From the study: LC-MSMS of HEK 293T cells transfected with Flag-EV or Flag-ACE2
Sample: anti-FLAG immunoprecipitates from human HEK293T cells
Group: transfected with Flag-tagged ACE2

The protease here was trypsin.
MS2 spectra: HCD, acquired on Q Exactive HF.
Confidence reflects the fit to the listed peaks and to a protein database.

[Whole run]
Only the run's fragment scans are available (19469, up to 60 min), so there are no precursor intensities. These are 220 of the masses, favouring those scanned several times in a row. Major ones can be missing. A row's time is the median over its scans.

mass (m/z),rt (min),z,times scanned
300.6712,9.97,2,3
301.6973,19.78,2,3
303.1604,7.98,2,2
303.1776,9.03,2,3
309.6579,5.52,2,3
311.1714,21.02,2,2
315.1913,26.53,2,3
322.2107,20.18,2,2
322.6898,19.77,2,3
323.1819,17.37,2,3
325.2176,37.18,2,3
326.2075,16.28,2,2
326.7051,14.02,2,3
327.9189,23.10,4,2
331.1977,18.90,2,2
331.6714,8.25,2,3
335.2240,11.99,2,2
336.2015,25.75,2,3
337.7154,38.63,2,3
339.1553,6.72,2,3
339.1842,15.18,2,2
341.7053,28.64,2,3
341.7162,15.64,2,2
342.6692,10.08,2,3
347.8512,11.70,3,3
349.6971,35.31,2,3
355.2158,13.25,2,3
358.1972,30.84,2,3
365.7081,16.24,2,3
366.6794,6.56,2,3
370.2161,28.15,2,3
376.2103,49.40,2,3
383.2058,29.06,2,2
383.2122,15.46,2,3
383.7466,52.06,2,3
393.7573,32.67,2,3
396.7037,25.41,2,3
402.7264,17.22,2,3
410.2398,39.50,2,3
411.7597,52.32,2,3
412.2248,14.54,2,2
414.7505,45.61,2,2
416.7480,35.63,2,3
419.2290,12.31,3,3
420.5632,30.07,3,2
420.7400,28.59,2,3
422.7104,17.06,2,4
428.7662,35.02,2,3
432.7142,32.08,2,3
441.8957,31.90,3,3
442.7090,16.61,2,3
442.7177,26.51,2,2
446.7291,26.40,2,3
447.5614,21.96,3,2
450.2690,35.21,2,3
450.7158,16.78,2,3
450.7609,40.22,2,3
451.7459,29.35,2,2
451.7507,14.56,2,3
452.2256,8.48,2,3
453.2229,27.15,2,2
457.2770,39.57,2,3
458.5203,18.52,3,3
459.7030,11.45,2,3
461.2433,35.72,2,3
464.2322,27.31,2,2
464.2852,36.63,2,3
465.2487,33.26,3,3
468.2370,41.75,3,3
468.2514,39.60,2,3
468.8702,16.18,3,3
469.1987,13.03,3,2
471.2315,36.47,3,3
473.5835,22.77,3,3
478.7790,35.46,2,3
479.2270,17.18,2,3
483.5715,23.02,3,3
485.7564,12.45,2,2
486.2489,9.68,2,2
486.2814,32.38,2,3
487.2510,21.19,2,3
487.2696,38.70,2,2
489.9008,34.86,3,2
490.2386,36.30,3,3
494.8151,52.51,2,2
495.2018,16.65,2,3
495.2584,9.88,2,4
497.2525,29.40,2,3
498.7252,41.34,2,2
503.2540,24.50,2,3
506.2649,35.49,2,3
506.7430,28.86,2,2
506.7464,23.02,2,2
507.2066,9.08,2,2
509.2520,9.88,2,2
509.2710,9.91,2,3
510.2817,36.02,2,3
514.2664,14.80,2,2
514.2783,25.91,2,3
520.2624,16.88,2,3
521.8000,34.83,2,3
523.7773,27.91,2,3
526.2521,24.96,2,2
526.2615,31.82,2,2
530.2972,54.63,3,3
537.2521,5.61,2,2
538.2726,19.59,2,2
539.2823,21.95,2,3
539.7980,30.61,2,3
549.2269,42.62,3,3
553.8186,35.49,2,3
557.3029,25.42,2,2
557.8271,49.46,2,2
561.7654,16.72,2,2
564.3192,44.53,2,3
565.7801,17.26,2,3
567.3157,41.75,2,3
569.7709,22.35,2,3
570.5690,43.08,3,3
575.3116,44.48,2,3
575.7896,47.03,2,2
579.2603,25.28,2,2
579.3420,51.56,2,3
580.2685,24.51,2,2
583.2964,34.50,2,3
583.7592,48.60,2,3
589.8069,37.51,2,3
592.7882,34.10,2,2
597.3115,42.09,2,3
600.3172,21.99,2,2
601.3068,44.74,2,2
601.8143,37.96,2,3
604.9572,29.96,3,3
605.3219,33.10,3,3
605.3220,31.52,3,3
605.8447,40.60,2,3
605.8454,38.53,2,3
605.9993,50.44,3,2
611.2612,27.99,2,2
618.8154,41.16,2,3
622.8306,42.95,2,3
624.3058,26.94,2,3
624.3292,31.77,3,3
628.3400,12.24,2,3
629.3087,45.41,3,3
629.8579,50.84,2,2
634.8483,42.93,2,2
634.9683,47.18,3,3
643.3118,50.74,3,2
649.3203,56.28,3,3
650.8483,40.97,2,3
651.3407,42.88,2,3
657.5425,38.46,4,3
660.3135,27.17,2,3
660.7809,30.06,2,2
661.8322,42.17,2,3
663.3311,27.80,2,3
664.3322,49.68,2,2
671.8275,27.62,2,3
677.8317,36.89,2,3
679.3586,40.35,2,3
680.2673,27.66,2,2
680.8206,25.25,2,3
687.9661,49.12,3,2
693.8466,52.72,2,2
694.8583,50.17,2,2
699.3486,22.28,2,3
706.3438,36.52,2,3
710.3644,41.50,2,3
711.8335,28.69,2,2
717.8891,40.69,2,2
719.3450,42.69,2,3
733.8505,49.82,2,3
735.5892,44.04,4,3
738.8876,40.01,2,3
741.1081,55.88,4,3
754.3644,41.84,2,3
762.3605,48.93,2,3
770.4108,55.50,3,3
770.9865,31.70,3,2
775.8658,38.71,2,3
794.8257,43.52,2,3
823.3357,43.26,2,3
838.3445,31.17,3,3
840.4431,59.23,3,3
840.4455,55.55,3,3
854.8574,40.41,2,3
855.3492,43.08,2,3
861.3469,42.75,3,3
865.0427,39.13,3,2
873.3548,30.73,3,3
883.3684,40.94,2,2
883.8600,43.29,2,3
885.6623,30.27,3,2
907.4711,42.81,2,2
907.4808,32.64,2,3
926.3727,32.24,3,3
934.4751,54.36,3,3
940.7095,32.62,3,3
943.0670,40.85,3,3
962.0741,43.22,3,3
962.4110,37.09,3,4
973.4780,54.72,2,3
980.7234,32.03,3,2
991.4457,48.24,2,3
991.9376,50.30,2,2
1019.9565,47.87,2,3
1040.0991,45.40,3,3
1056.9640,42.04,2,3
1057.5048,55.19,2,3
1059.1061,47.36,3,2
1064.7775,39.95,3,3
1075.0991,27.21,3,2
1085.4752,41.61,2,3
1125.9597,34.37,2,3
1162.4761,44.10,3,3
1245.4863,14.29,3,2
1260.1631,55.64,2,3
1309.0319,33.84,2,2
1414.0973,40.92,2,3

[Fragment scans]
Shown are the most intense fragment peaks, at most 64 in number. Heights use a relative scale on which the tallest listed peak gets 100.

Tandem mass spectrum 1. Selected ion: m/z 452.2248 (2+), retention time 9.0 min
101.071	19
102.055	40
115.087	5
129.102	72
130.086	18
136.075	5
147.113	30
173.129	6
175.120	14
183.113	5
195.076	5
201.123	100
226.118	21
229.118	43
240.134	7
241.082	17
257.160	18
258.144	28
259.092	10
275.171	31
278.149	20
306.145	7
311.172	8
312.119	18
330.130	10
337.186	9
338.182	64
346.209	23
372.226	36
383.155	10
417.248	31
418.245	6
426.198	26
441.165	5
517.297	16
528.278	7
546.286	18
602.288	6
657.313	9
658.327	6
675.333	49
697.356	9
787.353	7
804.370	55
Peak annotations: 201.123 a2; 129.102 y1-H2O; 804.370 y7; 675.333 y6; 229.118 b2; 102.055 imm E; 275.171 y2; 417.248 y4; 147.113 y1; 258.144 y2-NH3; 346.209 y3; 101.071 imm Q; 130.086 y1-NH3; 257.160 y2-H2O; 546.286 y5; 312.119 int(EEA-H2O); 241.082 int(EE-H2O); 259.092 int(EE); 330.130 int(EEA); 657.313 y6-H2O; 787.353 y7-NH3; 528.278 y5-H2O
Putative IDs: {"VEEEAAQK": "confident, 99%"}

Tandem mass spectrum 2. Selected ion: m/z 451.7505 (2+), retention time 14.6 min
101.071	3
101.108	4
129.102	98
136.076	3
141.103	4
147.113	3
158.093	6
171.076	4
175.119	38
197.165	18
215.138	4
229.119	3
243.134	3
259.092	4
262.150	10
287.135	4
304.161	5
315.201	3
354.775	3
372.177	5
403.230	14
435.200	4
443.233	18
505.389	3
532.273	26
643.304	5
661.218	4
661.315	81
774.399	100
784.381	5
Peak annotations: 774.399 y6; 661.315 y5; 175.119 y1; 532.273 y4; 443.233 precursor-NH3 2+; 403.230 y3; 158.093 y1-NH3; 372.177 int(LEE); 643.304 y5-H2O; 304.161 y2; 287.135 y2-NH3; 259.092 int(EE); 101.108 a1; 215.138 int(LE-CO); 243.134 int(LE); 229.119 int(EV)
Putative IDs: {"KLEEVER": "confident, 99%"}

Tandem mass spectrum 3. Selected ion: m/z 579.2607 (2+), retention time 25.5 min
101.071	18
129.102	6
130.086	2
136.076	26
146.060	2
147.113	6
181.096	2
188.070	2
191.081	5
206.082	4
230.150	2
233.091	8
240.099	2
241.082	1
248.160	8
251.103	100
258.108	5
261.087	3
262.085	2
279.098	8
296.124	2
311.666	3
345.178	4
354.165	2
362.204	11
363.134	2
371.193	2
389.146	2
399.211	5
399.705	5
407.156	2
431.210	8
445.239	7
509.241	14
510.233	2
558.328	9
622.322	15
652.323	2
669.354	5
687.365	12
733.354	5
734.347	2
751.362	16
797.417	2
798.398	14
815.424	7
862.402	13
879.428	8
Peak annotations: 251.103 a2; 136.076 imm Y; 101.071 imm Q; 751.362 y6; 622.322 y5; 509.241 y4; 862.402 y7-NH3; 687.365 y6-CH4SO; 362.204 y3; 558.328 y5-CH4SO; 879.428 y7; 279.098 b2; 431.210 y7-H2O 2+; 248.160 y2; 815.424 y7-CH4SO; 445.239 y4-CH4SO; 147.113 y1; 129.102 y1-H2O; 258.108 int(QE); 733.354 y6-H2O; 345.178 y3-NH3; 261.087 b2-H2O; 311.666 y5 2+; 407.156 b3; 130.086 y1-NH3; 363.134 int(M(ox)NT); 240.099 int(QE-H2O); 230.150 y2-H2O; 734.347 y6-NH3; 371.193 int(QEL); 262.085 int(M(ox)N); 389.146 b3-H2O
Putative IDs: {"DYQELM(ox)NTK": "confident, 99%"}

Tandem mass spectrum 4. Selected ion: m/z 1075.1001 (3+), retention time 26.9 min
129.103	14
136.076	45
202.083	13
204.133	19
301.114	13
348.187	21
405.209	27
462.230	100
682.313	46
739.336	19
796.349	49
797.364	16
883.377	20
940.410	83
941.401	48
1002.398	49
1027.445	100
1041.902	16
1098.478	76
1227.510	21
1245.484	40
Peak annotations: 462.230 y6; 1027.445 y13; 940.410 y12; 1098.478 y14; 1002.398 b13; 796.349 y10; 682.313 y8; 136.076 imm Y; 1245.484 b16; 405.209 y5; 1227.510 y15; 348.187 y4; 883.377 y11; 739.336 y9; 204.133 y2; 129.103 y1-H2O; 301.114 int(GGGE); 202.083 b3
Putative IDs: {"GGSGGSHGGGSGFGGESGGSYGGGEEASGSGGGYGGGSGK": "probable, 90%"}

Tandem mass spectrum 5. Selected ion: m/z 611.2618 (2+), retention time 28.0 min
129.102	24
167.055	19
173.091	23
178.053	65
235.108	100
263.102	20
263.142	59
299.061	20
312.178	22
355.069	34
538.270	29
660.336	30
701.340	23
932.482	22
Peak annotations: 235.108 a2; 538.270 y4; 701.340 y5; 312.178 y2; 263.102 b2
Putative IDs: {"DFEEYPEHR": "confident, 99%"}

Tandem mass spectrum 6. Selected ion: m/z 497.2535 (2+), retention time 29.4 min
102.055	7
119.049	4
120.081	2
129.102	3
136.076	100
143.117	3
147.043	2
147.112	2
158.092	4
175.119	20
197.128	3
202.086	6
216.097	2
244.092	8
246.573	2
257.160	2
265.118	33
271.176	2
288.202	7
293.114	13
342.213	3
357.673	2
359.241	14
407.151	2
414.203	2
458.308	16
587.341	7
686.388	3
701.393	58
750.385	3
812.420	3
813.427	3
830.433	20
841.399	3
Peak annotations: 136.076 imm Y; 701.393 y6; 265.118 a2; 175.119 y1; 830.433 y7; 458.308 y4; 359.241 y3; 293.114 b2; 244.092 int(EN); 587.341 y5; 102.055 imm E; 288.202 y2; 158.092 y1-NH3; 342.213 y3-NH3; 812.420 y7-H2O; 407.151 b3; 216.097 int(EN-CO); 271.176 y2-NH3
Putative IDs: {"YENEVALR": "confident, 99%"}

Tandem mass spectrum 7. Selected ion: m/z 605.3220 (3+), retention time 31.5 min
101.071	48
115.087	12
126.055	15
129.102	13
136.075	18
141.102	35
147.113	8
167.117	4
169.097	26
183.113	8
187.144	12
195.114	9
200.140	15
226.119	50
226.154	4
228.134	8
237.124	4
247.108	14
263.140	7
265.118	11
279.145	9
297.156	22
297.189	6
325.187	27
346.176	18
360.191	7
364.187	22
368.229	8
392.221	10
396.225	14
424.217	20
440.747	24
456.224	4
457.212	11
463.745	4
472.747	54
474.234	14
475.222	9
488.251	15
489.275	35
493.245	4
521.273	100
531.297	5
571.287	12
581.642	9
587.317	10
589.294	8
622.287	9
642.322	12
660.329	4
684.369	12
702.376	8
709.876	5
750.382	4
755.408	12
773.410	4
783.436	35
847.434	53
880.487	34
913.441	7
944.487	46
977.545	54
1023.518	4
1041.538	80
Peak annotations: 521.273 y9 2+; 1041.538 y9; 472.747 y8 2+; 977.545 y9-CH4SO; 847.434 y7; 226.119 int(PQ); 101.071 imm Q; 944.487 y8; 783.436 y7-CH4SO; 141.102 a2; 489.275 y9-CH4SO 2+; 880.487 y8-CH4SO; 325.187 int(PQV); 169.097 b2; 440.747 y8-CH4SO 2+; 364.187 int(VYT); 297.156 b3; 424.217 y7 2+; 136.075 imm Y; 346.176 int(VYT-H2O); 488.251 int(PQVY); 200.140 y2-H2O; 396.225 b4; 247.108 int(YT-H2O); 129.102 y1-H2O; 642.322 b6-H2O; 755.408 b7-H2O; 265.118 int(YT); 392.221 y7-CH4SO 2+; 195.114 int(PP); 279.145 b3-H2O; 622.287 y5; 581.642 y15 3+; 228.134 int(QV); 147.113 y1; 368.229 a4; 589.294 int(PQVYT); 263.140 int(VY); 709.876 y12 2+; 493.245 y4; 226.154 int(PK); 750.382 y6; 167.117 int(PP-CO); 237.124 int(YT-CO); 463.745 y8-H2O 2+; 660.329 b6
Putative IDs: {"APQVYTIPPPKEQM(ox)AK": "confident, 99%"}

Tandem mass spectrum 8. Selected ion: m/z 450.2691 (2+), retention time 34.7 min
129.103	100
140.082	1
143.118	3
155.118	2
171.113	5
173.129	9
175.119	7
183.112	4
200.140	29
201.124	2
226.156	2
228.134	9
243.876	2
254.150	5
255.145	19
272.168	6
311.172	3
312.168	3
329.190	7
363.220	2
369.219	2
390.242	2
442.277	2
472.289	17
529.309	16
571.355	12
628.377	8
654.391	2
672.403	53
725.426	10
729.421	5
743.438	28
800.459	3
Peak annotations: 129.103 a1; 672.403 y6; 200.140 a2; 743.438 y7; 255.145 y2-NH3; 472.289 y4; 571.355 y5; 725.426 b7; 173.129 int(TV-CO); 228.134 b2; 628.377 b6; 175.119 y1; 272.168 y2; 183.112 int(TV-H2O); 311.172 b3-H2O; 363.220 y7-H2O 2+; 201.124 int(TV); 654.391 y6-H2O
Putative IDs: {"(cam)-VATVSLPR": "likely, 70%"}

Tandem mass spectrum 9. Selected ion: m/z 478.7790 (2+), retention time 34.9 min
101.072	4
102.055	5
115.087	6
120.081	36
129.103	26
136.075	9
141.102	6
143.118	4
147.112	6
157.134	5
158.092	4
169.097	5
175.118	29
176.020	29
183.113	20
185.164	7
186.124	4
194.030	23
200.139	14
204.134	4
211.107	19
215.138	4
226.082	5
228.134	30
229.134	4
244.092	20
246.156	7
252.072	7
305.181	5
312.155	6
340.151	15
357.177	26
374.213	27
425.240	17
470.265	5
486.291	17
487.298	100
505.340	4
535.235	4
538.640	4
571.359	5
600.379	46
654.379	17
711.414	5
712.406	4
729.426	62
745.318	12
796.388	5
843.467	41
Peak annotations: 487.298 y4; 729.426 y6; 600.379 y5; 843.467 y7; 228.134 b2; 175.118 y1; 374.213 y3; 357.177 b3; 244.092 int(NE); 211.107 b2-NH3; 340.151 b3-NH3; 200.139 a2; 246.156 y2; 226.082 int(NE-H2O); 102.055 imm E; 470.265 b4; 711.414 b6; 712.406 y6-NH3; 101.072 imm Q; 158.092 y1-NH3
Putative IDs: {"LNEILQAR": "confident, 99%"}

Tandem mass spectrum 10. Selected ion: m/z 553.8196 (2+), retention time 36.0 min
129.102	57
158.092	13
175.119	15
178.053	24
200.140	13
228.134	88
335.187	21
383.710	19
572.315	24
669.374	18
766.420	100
Peak annotations: 766.420 y7; 228.134 b2; 572.315 y5; 335.187 y6 2+; 383.710 y7 2+; 669.374 y6; 175.119 y1; 158.092 y1-NH3; 200.140 a2
Putative IDs: {"INIPPPSVNR": "confident, 99%"}

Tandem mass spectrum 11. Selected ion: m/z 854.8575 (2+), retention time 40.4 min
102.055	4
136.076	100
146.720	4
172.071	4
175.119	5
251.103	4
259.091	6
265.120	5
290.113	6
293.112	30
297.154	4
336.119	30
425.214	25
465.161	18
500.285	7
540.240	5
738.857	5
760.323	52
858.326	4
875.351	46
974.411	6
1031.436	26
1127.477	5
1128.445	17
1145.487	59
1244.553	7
Peak annotations: 136.076 imm Y; 1145.487 y10; 760.323 y6; 875.351 y7; 336.119 b3; 293.112 int(YE); 1031.436 y9; 425.214 y3; 465.161 b4; 1244.553 y11; 974.411 y8; 540.240 y4; 265.120 int(YE-CO); 175.119 y1; 1127.477 y10-H2O; 858.326 y7-NH3; 251.103 int(YS); 102.055 imm E; 172.071 int(NG)
Putative IDs: {"GDYEVNGVDGYDYSR": "confident, 99%"}

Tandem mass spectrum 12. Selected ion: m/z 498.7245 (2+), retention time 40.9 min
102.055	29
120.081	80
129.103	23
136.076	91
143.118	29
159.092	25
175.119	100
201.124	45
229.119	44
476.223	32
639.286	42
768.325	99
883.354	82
Peak annotations: 175.119 y1; 768.325 y5; 136.076 imm Y; 883.354 y6; 201.124 a2; 229.119 b2; 639.286 y4; 476.223 y3; 102.055 imm E; 159.092 imm W
Putative IDs: {"LDEYWDR": "confident, 99%"}

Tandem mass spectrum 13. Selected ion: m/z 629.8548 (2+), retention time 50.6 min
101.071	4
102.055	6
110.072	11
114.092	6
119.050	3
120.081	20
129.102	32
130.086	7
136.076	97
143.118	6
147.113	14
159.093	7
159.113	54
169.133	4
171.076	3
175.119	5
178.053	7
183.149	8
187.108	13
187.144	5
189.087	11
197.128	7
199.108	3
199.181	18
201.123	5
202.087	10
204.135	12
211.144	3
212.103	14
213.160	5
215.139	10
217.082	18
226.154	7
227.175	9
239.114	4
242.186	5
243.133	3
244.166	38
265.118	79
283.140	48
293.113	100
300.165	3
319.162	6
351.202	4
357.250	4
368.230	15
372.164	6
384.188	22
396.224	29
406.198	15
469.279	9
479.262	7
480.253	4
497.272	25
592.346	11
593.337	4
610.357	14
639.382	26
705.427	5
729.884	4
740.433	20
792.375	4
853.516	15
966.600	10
Peak annotations: 293.113 b2; 136.076 imm Y; 265.118 a2; 283.140 int(PNA); 244.166 y2; 129.102 y1-H2O; 396.224 int(PNAI); 639.382 y6; 384.188 int(TPNA); 740.433 y7; 199.181 int(IL-CO); 853.516 y8; 406.198 b3; 147.113 y1; 212.103 int(PN); 215.139 int(LT); 966.600 y9; 227.175 int(IL); 183.149 int(IP-CO); 130.086 y1-NH3; 197.128 int(LT-H2O); 226.154 y2-H2O; 102.055 imm E; 187.144 int(LT-CO); 357.250 y3; 243.133 int(EI); 211.144 int(IP); 199.108 int(TP)
Putative IDs: {"YEILTPNAIPK": "confident, 99%"}

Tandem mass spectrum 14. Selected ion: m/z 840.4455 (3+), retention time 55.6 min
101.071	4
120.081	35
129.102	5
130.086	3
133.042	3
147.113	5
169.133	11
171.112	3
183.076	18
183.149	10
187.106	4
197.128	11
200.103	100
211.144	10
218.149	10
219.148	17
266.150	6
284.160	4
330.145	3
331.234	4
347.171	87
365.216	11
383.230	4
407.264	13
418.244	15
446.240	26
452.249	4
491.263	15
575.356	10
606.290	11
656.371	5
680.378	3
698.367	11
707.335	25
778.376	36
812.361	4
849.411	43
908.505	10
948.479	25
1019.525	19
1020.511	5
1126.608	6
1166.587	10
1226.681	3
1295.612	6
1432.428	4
Peak annotations: 200.103 b2; 347.171 b3; 849.411 y8; 778.376 y7; 120.081 imm F; 446.240 b4; 948.479 y9; 707.335 y6; 1019.525 y10; 183.076 b2-NH3; 418.244 a4; 491.263 y4; 407.264 int(VPLP); 169.133 int(VP-CO); 606.290 y5; 197.128 int(VP); 183.149 int(PL-CO); 1166.587 y11; 211.144 int(PL); 218.149 y2; 266.150 int(PVS-H2O); 656.371 b6; 147.113 y1; 129.102 y1-H2O; 383.230 int(PVSV); 187.106 int(VS); 101.071 imm Q; 284.160 int(PVS); 331.234 y3; 330.145 b3-NH3; 171.112 int(AV); 133.042 imm C(cam); 130.086 y1-NH3
Putative IDs: {"AQFVPLPVSVSVEFAVAATDC(cam)IAK": "confident, 99%"}

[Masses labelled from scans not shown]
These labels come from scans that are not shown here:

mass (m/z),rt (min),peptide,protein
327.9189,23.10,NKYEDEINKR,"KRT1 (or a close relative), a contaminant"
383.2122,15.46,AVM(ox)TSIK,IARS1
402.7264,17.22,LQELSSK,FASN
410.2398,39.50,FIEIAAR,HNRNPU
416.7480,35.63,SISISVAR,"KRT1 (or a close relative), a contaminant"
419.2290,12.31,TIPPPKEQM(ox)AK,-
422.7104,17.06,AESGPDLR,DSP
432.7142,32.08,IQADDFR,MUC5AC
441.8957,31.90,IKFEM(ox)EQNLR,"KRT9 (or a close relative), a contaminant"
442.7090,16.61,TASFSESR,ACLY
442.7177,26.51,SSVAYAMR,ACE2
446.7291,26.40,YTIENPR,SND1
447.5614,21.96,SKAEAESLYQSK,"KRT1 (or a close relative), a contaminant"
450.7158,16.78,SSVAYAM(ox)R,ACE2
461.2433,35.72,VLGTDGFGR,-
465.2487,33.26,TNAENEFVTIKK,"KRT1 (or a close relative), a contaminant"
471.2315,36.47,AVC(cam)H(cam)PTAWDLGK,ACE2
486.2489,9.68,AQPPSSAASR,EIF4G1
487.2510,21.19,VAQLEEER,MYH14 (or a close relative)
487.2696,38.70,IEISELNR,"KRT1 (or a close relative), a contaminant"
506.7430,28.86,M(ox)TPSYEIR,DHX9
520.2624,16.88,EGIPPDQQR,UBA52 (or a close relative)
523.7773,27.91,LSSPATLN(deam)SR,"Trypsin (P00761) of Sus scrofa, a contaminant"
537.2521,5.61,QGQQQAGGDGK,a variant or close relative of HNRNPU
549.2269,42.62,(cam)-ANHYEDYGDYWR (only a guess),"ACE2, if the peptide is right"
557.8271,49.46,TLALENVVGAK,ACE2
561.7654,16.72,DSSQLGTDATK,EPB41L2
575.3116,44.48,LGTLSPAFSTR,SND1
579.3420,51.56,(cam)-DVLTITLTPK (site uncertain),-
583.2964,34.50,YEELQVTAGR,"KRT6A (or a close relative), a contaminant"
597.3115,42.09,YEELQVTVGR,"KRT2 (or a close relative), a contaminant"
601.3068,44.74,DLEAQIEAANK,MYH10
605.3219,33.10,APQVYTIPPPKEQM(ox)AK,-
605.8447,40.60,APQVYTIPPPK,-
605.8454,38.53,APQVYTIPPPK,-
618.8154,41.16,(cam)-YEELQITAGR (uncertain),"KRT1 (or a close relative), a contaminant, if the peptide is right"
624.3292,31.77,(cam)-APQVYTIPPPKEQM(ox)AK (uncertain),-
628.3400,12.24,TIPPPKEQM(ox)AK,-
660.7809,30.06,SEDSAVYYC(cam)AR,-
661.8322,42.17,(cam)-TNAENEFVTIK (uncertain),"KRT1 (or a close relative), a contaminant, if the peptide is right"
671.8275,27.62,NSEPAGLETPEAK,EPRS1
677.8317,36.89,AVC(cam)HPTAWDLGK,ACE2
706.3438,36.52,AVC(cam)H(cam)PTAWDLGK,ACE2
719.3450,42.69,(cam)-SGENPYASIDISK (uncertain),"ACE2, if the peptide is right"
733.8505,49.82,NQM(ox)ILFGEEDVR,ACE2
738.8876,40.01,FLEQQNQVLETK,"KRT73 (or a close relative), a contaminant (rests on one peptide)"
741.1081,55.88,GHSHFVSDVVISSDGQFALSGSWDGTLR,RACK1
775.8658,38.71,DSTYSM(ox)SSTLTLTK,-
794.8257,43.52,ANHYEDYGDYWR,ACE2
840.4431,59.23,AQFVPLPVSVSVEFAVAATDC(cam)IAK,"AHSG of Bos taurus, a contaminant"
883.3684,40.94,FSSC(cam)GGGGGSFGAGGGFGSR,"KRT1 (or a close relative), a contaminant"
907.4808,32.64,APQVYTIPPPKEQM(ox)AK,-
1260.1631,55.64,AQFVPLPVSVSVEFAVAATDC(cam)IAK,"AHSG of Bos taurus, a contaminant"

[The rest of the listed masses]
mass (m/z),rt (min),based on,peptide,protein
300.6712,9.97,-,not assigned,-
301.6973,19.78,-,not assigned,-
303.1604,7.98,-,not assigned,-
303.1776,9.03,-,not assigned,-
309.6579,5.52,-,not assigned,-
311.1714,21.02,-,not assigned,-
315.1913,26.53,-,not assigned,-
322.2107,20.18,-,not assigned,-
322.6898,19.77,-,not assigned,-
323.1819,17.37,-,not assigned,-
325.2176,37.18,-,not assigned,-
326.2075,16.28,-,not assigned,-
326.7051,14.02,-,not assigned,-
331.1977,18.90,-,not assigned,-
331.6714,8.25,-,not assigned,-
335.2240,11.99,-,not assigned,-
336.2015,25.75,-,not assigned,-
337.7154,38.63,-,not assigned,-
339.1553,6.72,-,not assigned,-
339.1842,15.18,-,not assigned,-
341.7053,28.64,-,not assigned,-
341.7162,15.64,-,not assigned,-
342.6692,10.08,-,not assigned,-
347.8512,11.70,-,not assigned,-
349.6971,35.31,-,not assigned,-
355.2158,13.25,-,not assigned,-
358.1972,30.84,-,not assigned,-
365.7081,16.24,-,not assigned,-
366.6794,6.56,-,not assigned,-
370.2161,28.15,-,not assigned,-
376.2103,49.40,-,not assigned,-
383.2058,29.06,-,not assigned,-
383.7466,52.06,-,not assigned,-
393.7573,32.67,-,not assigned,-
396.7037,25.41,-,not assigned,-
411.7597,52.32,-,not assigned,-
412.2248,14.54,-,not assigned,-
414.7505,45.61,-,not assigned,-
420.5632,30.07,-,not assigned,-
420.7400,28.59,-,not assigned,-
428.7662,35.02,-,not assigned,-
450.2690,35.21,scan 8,(cam)-VATVSLPR (uncertain),"Trypsin (P00761) of Sus scrofa, a contaminant, if the peptide is right"
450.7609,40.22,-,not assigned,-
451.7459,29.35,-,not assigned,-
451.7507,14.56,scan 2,KLEEVER,EIF3A (or a close relative)
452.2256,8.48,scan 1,VEEEAAQK,MYH9
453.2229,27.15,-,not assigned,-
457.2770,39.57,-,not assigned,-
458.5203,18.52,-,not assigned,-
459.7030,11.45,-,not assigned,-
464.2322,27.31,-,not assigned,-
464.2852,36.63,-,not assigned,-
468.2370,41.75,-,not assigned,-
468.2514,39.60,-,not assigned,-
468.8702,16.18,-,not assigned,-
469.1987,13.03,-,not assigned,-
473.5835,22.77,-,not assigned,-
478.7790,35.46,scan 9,LNEILQAR,EIF3C (or a close relative)
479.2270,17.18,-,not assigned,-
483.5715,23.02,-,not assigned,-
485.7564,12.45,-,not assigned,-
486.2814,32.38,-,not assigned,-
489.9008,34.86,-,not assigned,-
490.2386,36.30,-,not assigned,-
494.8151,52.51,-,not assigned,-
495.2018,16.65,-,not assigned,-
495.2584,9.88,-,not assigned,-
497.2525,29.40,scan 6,YENEVALR,"KRT10 (or a close relative), a contaminant"
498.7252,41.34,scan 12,LDEYWDR,WDR6
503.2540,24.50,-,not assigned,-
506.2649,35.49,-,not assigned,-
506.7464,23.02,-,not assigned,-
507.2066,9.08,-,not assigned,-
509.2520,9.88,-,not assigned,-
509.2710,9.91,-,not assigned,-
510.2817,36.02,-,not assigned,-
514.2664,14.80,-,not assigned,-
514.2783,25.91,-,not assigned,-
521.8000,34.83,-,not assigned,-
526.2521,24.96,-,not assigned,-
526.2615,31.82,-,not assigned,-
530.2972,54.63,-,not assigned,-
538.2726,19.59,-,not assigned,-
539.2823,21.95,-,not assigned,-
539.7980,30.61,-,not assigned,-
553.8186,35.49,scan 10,INIPPPSVNR,HDLBP
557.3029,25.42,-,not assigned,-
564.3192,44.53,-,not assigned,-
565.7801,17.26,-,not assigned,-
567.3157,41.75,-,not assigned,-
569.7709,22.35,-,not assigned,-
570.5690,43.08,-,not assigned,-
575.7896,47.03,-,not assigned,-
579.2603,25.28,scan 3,DYQELM(ox)NTK,"KRT1 (or a close relative), a contaminant"
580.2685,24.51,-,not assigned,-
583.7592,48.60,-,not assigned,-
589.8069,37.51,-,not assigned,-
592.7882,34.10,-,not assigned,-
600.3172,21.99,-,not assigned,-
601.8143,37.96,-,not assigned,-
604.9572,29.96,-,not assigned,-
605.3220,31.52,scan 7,APQVYTIPPPKEQM(ox)AK,-
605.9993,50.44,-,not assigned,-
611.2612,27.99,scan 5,DFEEYPEHR,XPO1
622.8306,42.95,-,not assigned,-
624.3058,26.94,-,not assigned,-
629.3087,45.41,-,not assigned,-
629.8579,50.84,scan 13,YEILTPNAIPK,MYH10 (or a close relative)
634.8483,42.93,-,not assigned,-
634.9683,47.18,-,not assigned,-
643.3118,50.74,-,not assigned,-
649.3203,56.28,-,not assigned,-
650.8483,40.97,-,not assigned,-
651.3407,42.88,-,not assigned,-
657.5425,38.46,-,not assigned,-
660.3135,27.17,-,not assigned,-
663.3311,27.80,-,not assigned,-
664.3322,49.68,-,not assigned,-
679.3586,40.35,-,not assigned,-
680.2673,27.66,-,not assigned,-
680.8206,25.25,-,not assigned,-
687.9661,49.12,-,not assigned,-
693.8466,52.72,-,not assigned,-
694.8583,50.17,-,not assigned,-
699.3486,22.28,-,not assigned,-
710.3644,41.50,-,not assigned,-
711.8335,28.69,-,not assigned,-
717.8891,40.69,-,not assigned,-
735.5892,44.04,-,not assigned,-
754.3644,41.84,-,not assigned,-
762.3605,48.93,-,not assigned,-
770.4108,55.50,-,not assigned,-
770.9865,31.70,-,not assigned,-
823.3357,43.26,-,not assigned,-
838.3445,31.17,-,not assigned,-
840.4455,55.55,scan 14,AQFVPLPVSVSVEFAVAATDC(cam)IAK,"AHSG of Bos taurus, a contaminant"
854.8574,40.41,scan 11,GDYEVNGVDGYDYSR,ACE2
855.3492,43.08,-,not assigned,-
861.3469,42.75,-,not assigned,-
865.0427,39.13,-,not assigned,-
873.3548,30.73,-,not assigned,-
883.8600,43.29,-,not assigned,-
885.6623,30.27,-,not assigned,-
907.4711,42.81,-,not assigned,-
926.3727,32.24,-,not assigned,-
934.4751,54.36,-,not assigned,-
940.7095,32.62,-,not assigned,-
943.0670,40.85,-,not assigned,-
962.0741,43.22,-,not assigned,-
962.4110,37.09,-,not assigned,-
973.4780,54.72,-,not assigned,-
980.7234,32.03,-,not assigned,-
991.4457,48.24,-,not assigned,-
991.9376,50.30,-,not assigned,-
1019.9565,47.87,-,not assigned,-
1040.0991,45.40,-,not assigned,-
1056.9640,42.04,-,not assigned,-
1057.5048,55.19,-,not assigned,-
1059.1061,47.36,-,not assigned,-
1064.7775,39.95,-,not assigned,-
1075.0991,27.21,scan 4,GGSGGSHGGGSGFGGESGGSYGGGEEASGSGGGYGGGSGK,"KRT9 (or a close relative), a contaminant"
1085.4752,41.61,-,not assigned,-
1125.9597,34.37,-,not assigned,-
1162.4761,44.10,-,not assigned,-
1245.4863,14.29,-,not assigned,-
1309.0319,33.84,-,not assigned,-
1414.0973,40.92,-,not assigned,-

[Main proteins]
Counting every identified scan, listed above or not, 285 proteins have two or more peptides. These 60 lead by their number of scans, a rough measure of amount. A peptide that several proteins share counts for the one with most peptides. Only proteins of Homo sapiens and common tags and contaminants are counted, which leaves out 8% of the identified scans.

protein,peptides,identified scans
"Angiotensin-converting enzyme 2 (ACE2, Q9BYF1)",50,133
"Myosin-9 (MYH9, P35579)",78,93
"Keratin, type II cytoskeletal 1 (KRT1, P04264), a common contaminant",46,91
"Myosin-10 (MYH10, P35580)",64,78
"DNA-dependent protein kinase catalytic subunit (PRKDC, P78527)",70,75
"Eukaryotic translation initiation factor 3 subunit A (EIF3A, Q14152)",54,71
"Keratin, type I cytoskeletal 10 (KRT10, P13645), a common contaminant",34,60
"Fatty acid synthase (FASN, P49327)",51,59
"Keratin, type I cytoskeletal 9 (KRT9, P35527), a common contaminant",33,58
"ATP-dependent RNA helicase A (DHX9, Q08211)",36,50
"Heterogeneous nuclear ribonucleoprotein U (HNRNPU, Q00839)",31,49
"Keratin, type II cytoskeletal 2 epidermal (KRT2, P35908), a common contaminant",28,44
"Trypsin (P00761, Sus scrofa), a common contaminant",17,40
"Leucine-rich PPR motif-containing protein, mitochondrial (LRPPRC, P42704)",37,39
"Desmoplakin (DSP, P15924)",38,38
"Poly [ADP-ribose] polymerase 1 (PARP1, P09874)",31,37
"Pre-mRNA-processing-splicing factor 8 (PRPF8, Q6P2Q9)",33,33
"Bifunctional glutamate/proline--tRNA ligase (EPRS1, P07814)",30,32
"Eukaryotic translation initiation factor 4 gamma 1 (EIF4G1, Q04637)",28,32
"Albumin (ALB, P02769, Bos taurus), a common contaminant",24,31
"Eukaryotic translation initiation factor 3 subunit C (EIF3C, Q99613)",28,30
"Structural maintenance of chromosomes protein 3 (SMC3, Q9UQE7)",27,29
"Coatomer subunit alpha (COPA, P53621)",27,29
"Staphylococcal nuclease domain-containing protein 1 (SND1, Q7KZF4)",24,29
"ATP-citrate synthase (ACLY, P53396)",25,28
"Eukaryotic translation initiation factor 3 subunit B (EIF3B, P55884)",23,28
"Alpha-2-HS-glycoprotein (AHSG, P12763, Bos taurus), a common contaminant",4,28
"ATP-dependent RNA helicase DHX30 (DHX30, Q7L2E3)",26,27
"Nucleolin (NCL, P19338)",23,27
"Protein PRRC2C (PRRC2C, Q9Y520)",23,25
"U5 small nuclear ribonucleoprotein 200 kDa helicase (SNRNP200, O75643)",22,25
"La-related protein 1 (LARP1, Q6PKG0)",20,24
"Keratin, type II cytoskeletal 6A (KRT6A, P02538), a common contaminant",19,24
"Leucine--tRNA ligase, cytoplasmic (LARS1, Q9P2J5)",22,23
"Interleukin enhancer-binding factor 3 (ILF3, Q12906)",19,23
"Structural maintenance of chromosomes protein 1A (SMC1A, Q14683)",22,22
"Clathrin heavy chain 1 (CLTC, Q00610)",22,22
"Mucin-5AC (MUC5AC, P98088)",22,22
"Keratin, type II cytoskeletal 5 (KRT5, P13647), a common contaminant",19,22
"Isoleucine--tRNA ligase, cytoplasmic (IARS1, P41252)",19,22
"FACT complex subunit SPT16 (SUPT16H, Q9Y5B9)",21,21
"Regulator of nonsense transcripts 1 (UPF1, Q92900)",20,21
"Transcription intermediary factor 1-beta (TRIM28, Q13263)",17,21
"Matrin-3 (MATR3, P43243)",17,21
"C-1-tetrahydrofolate synthase, cytoplasmic (MTHFD1, P11586)",19,20
"Double-stranded RNA-specific adenosine deaminase (ADAR, P55265)",17,20
"DNA (cytosine-5)-methyltransferase 1 (DNMT1, P26358)",19,19
"Nuclear mitotic apparatus protein 1 (NUMA1, Q14980)",19,19
"Splicing factor 3B subunit 1 (SF3B1, O75533)",17,18
"Vigilin (HDLBP, Q00341)",15,18
"Keratin, type I cytoskeletal 14 (KRT14, P02533), a common contaminant",14,18
"Ataxin-2-like protein (ATXN2L, Q8WWM7)",17,17
"Stalled ribosome sensor GCN1 (GCN1, Q92616)",16,17
"116 kDa U5 small nuclear ribonucleoprotein component (EFTUD2, Q15029)",14,16
"Chromodomain-helicase-DNA-binding protein 4 (CHD4, Q14839)",14,14
"Multifunctional protein CAD (CAD, P27708)",14,14
"Kinesin-like protein KIF11 (KIF11, P52732)",14,14
"Exosome complex exonuclease RRP44 (DIS3, Q9Y2L1)",14,14
"Ribosome-binding protein 1 (RRBP1, Q9P2E9)",13,14
"Afadin (AFDN, P55196)",13,13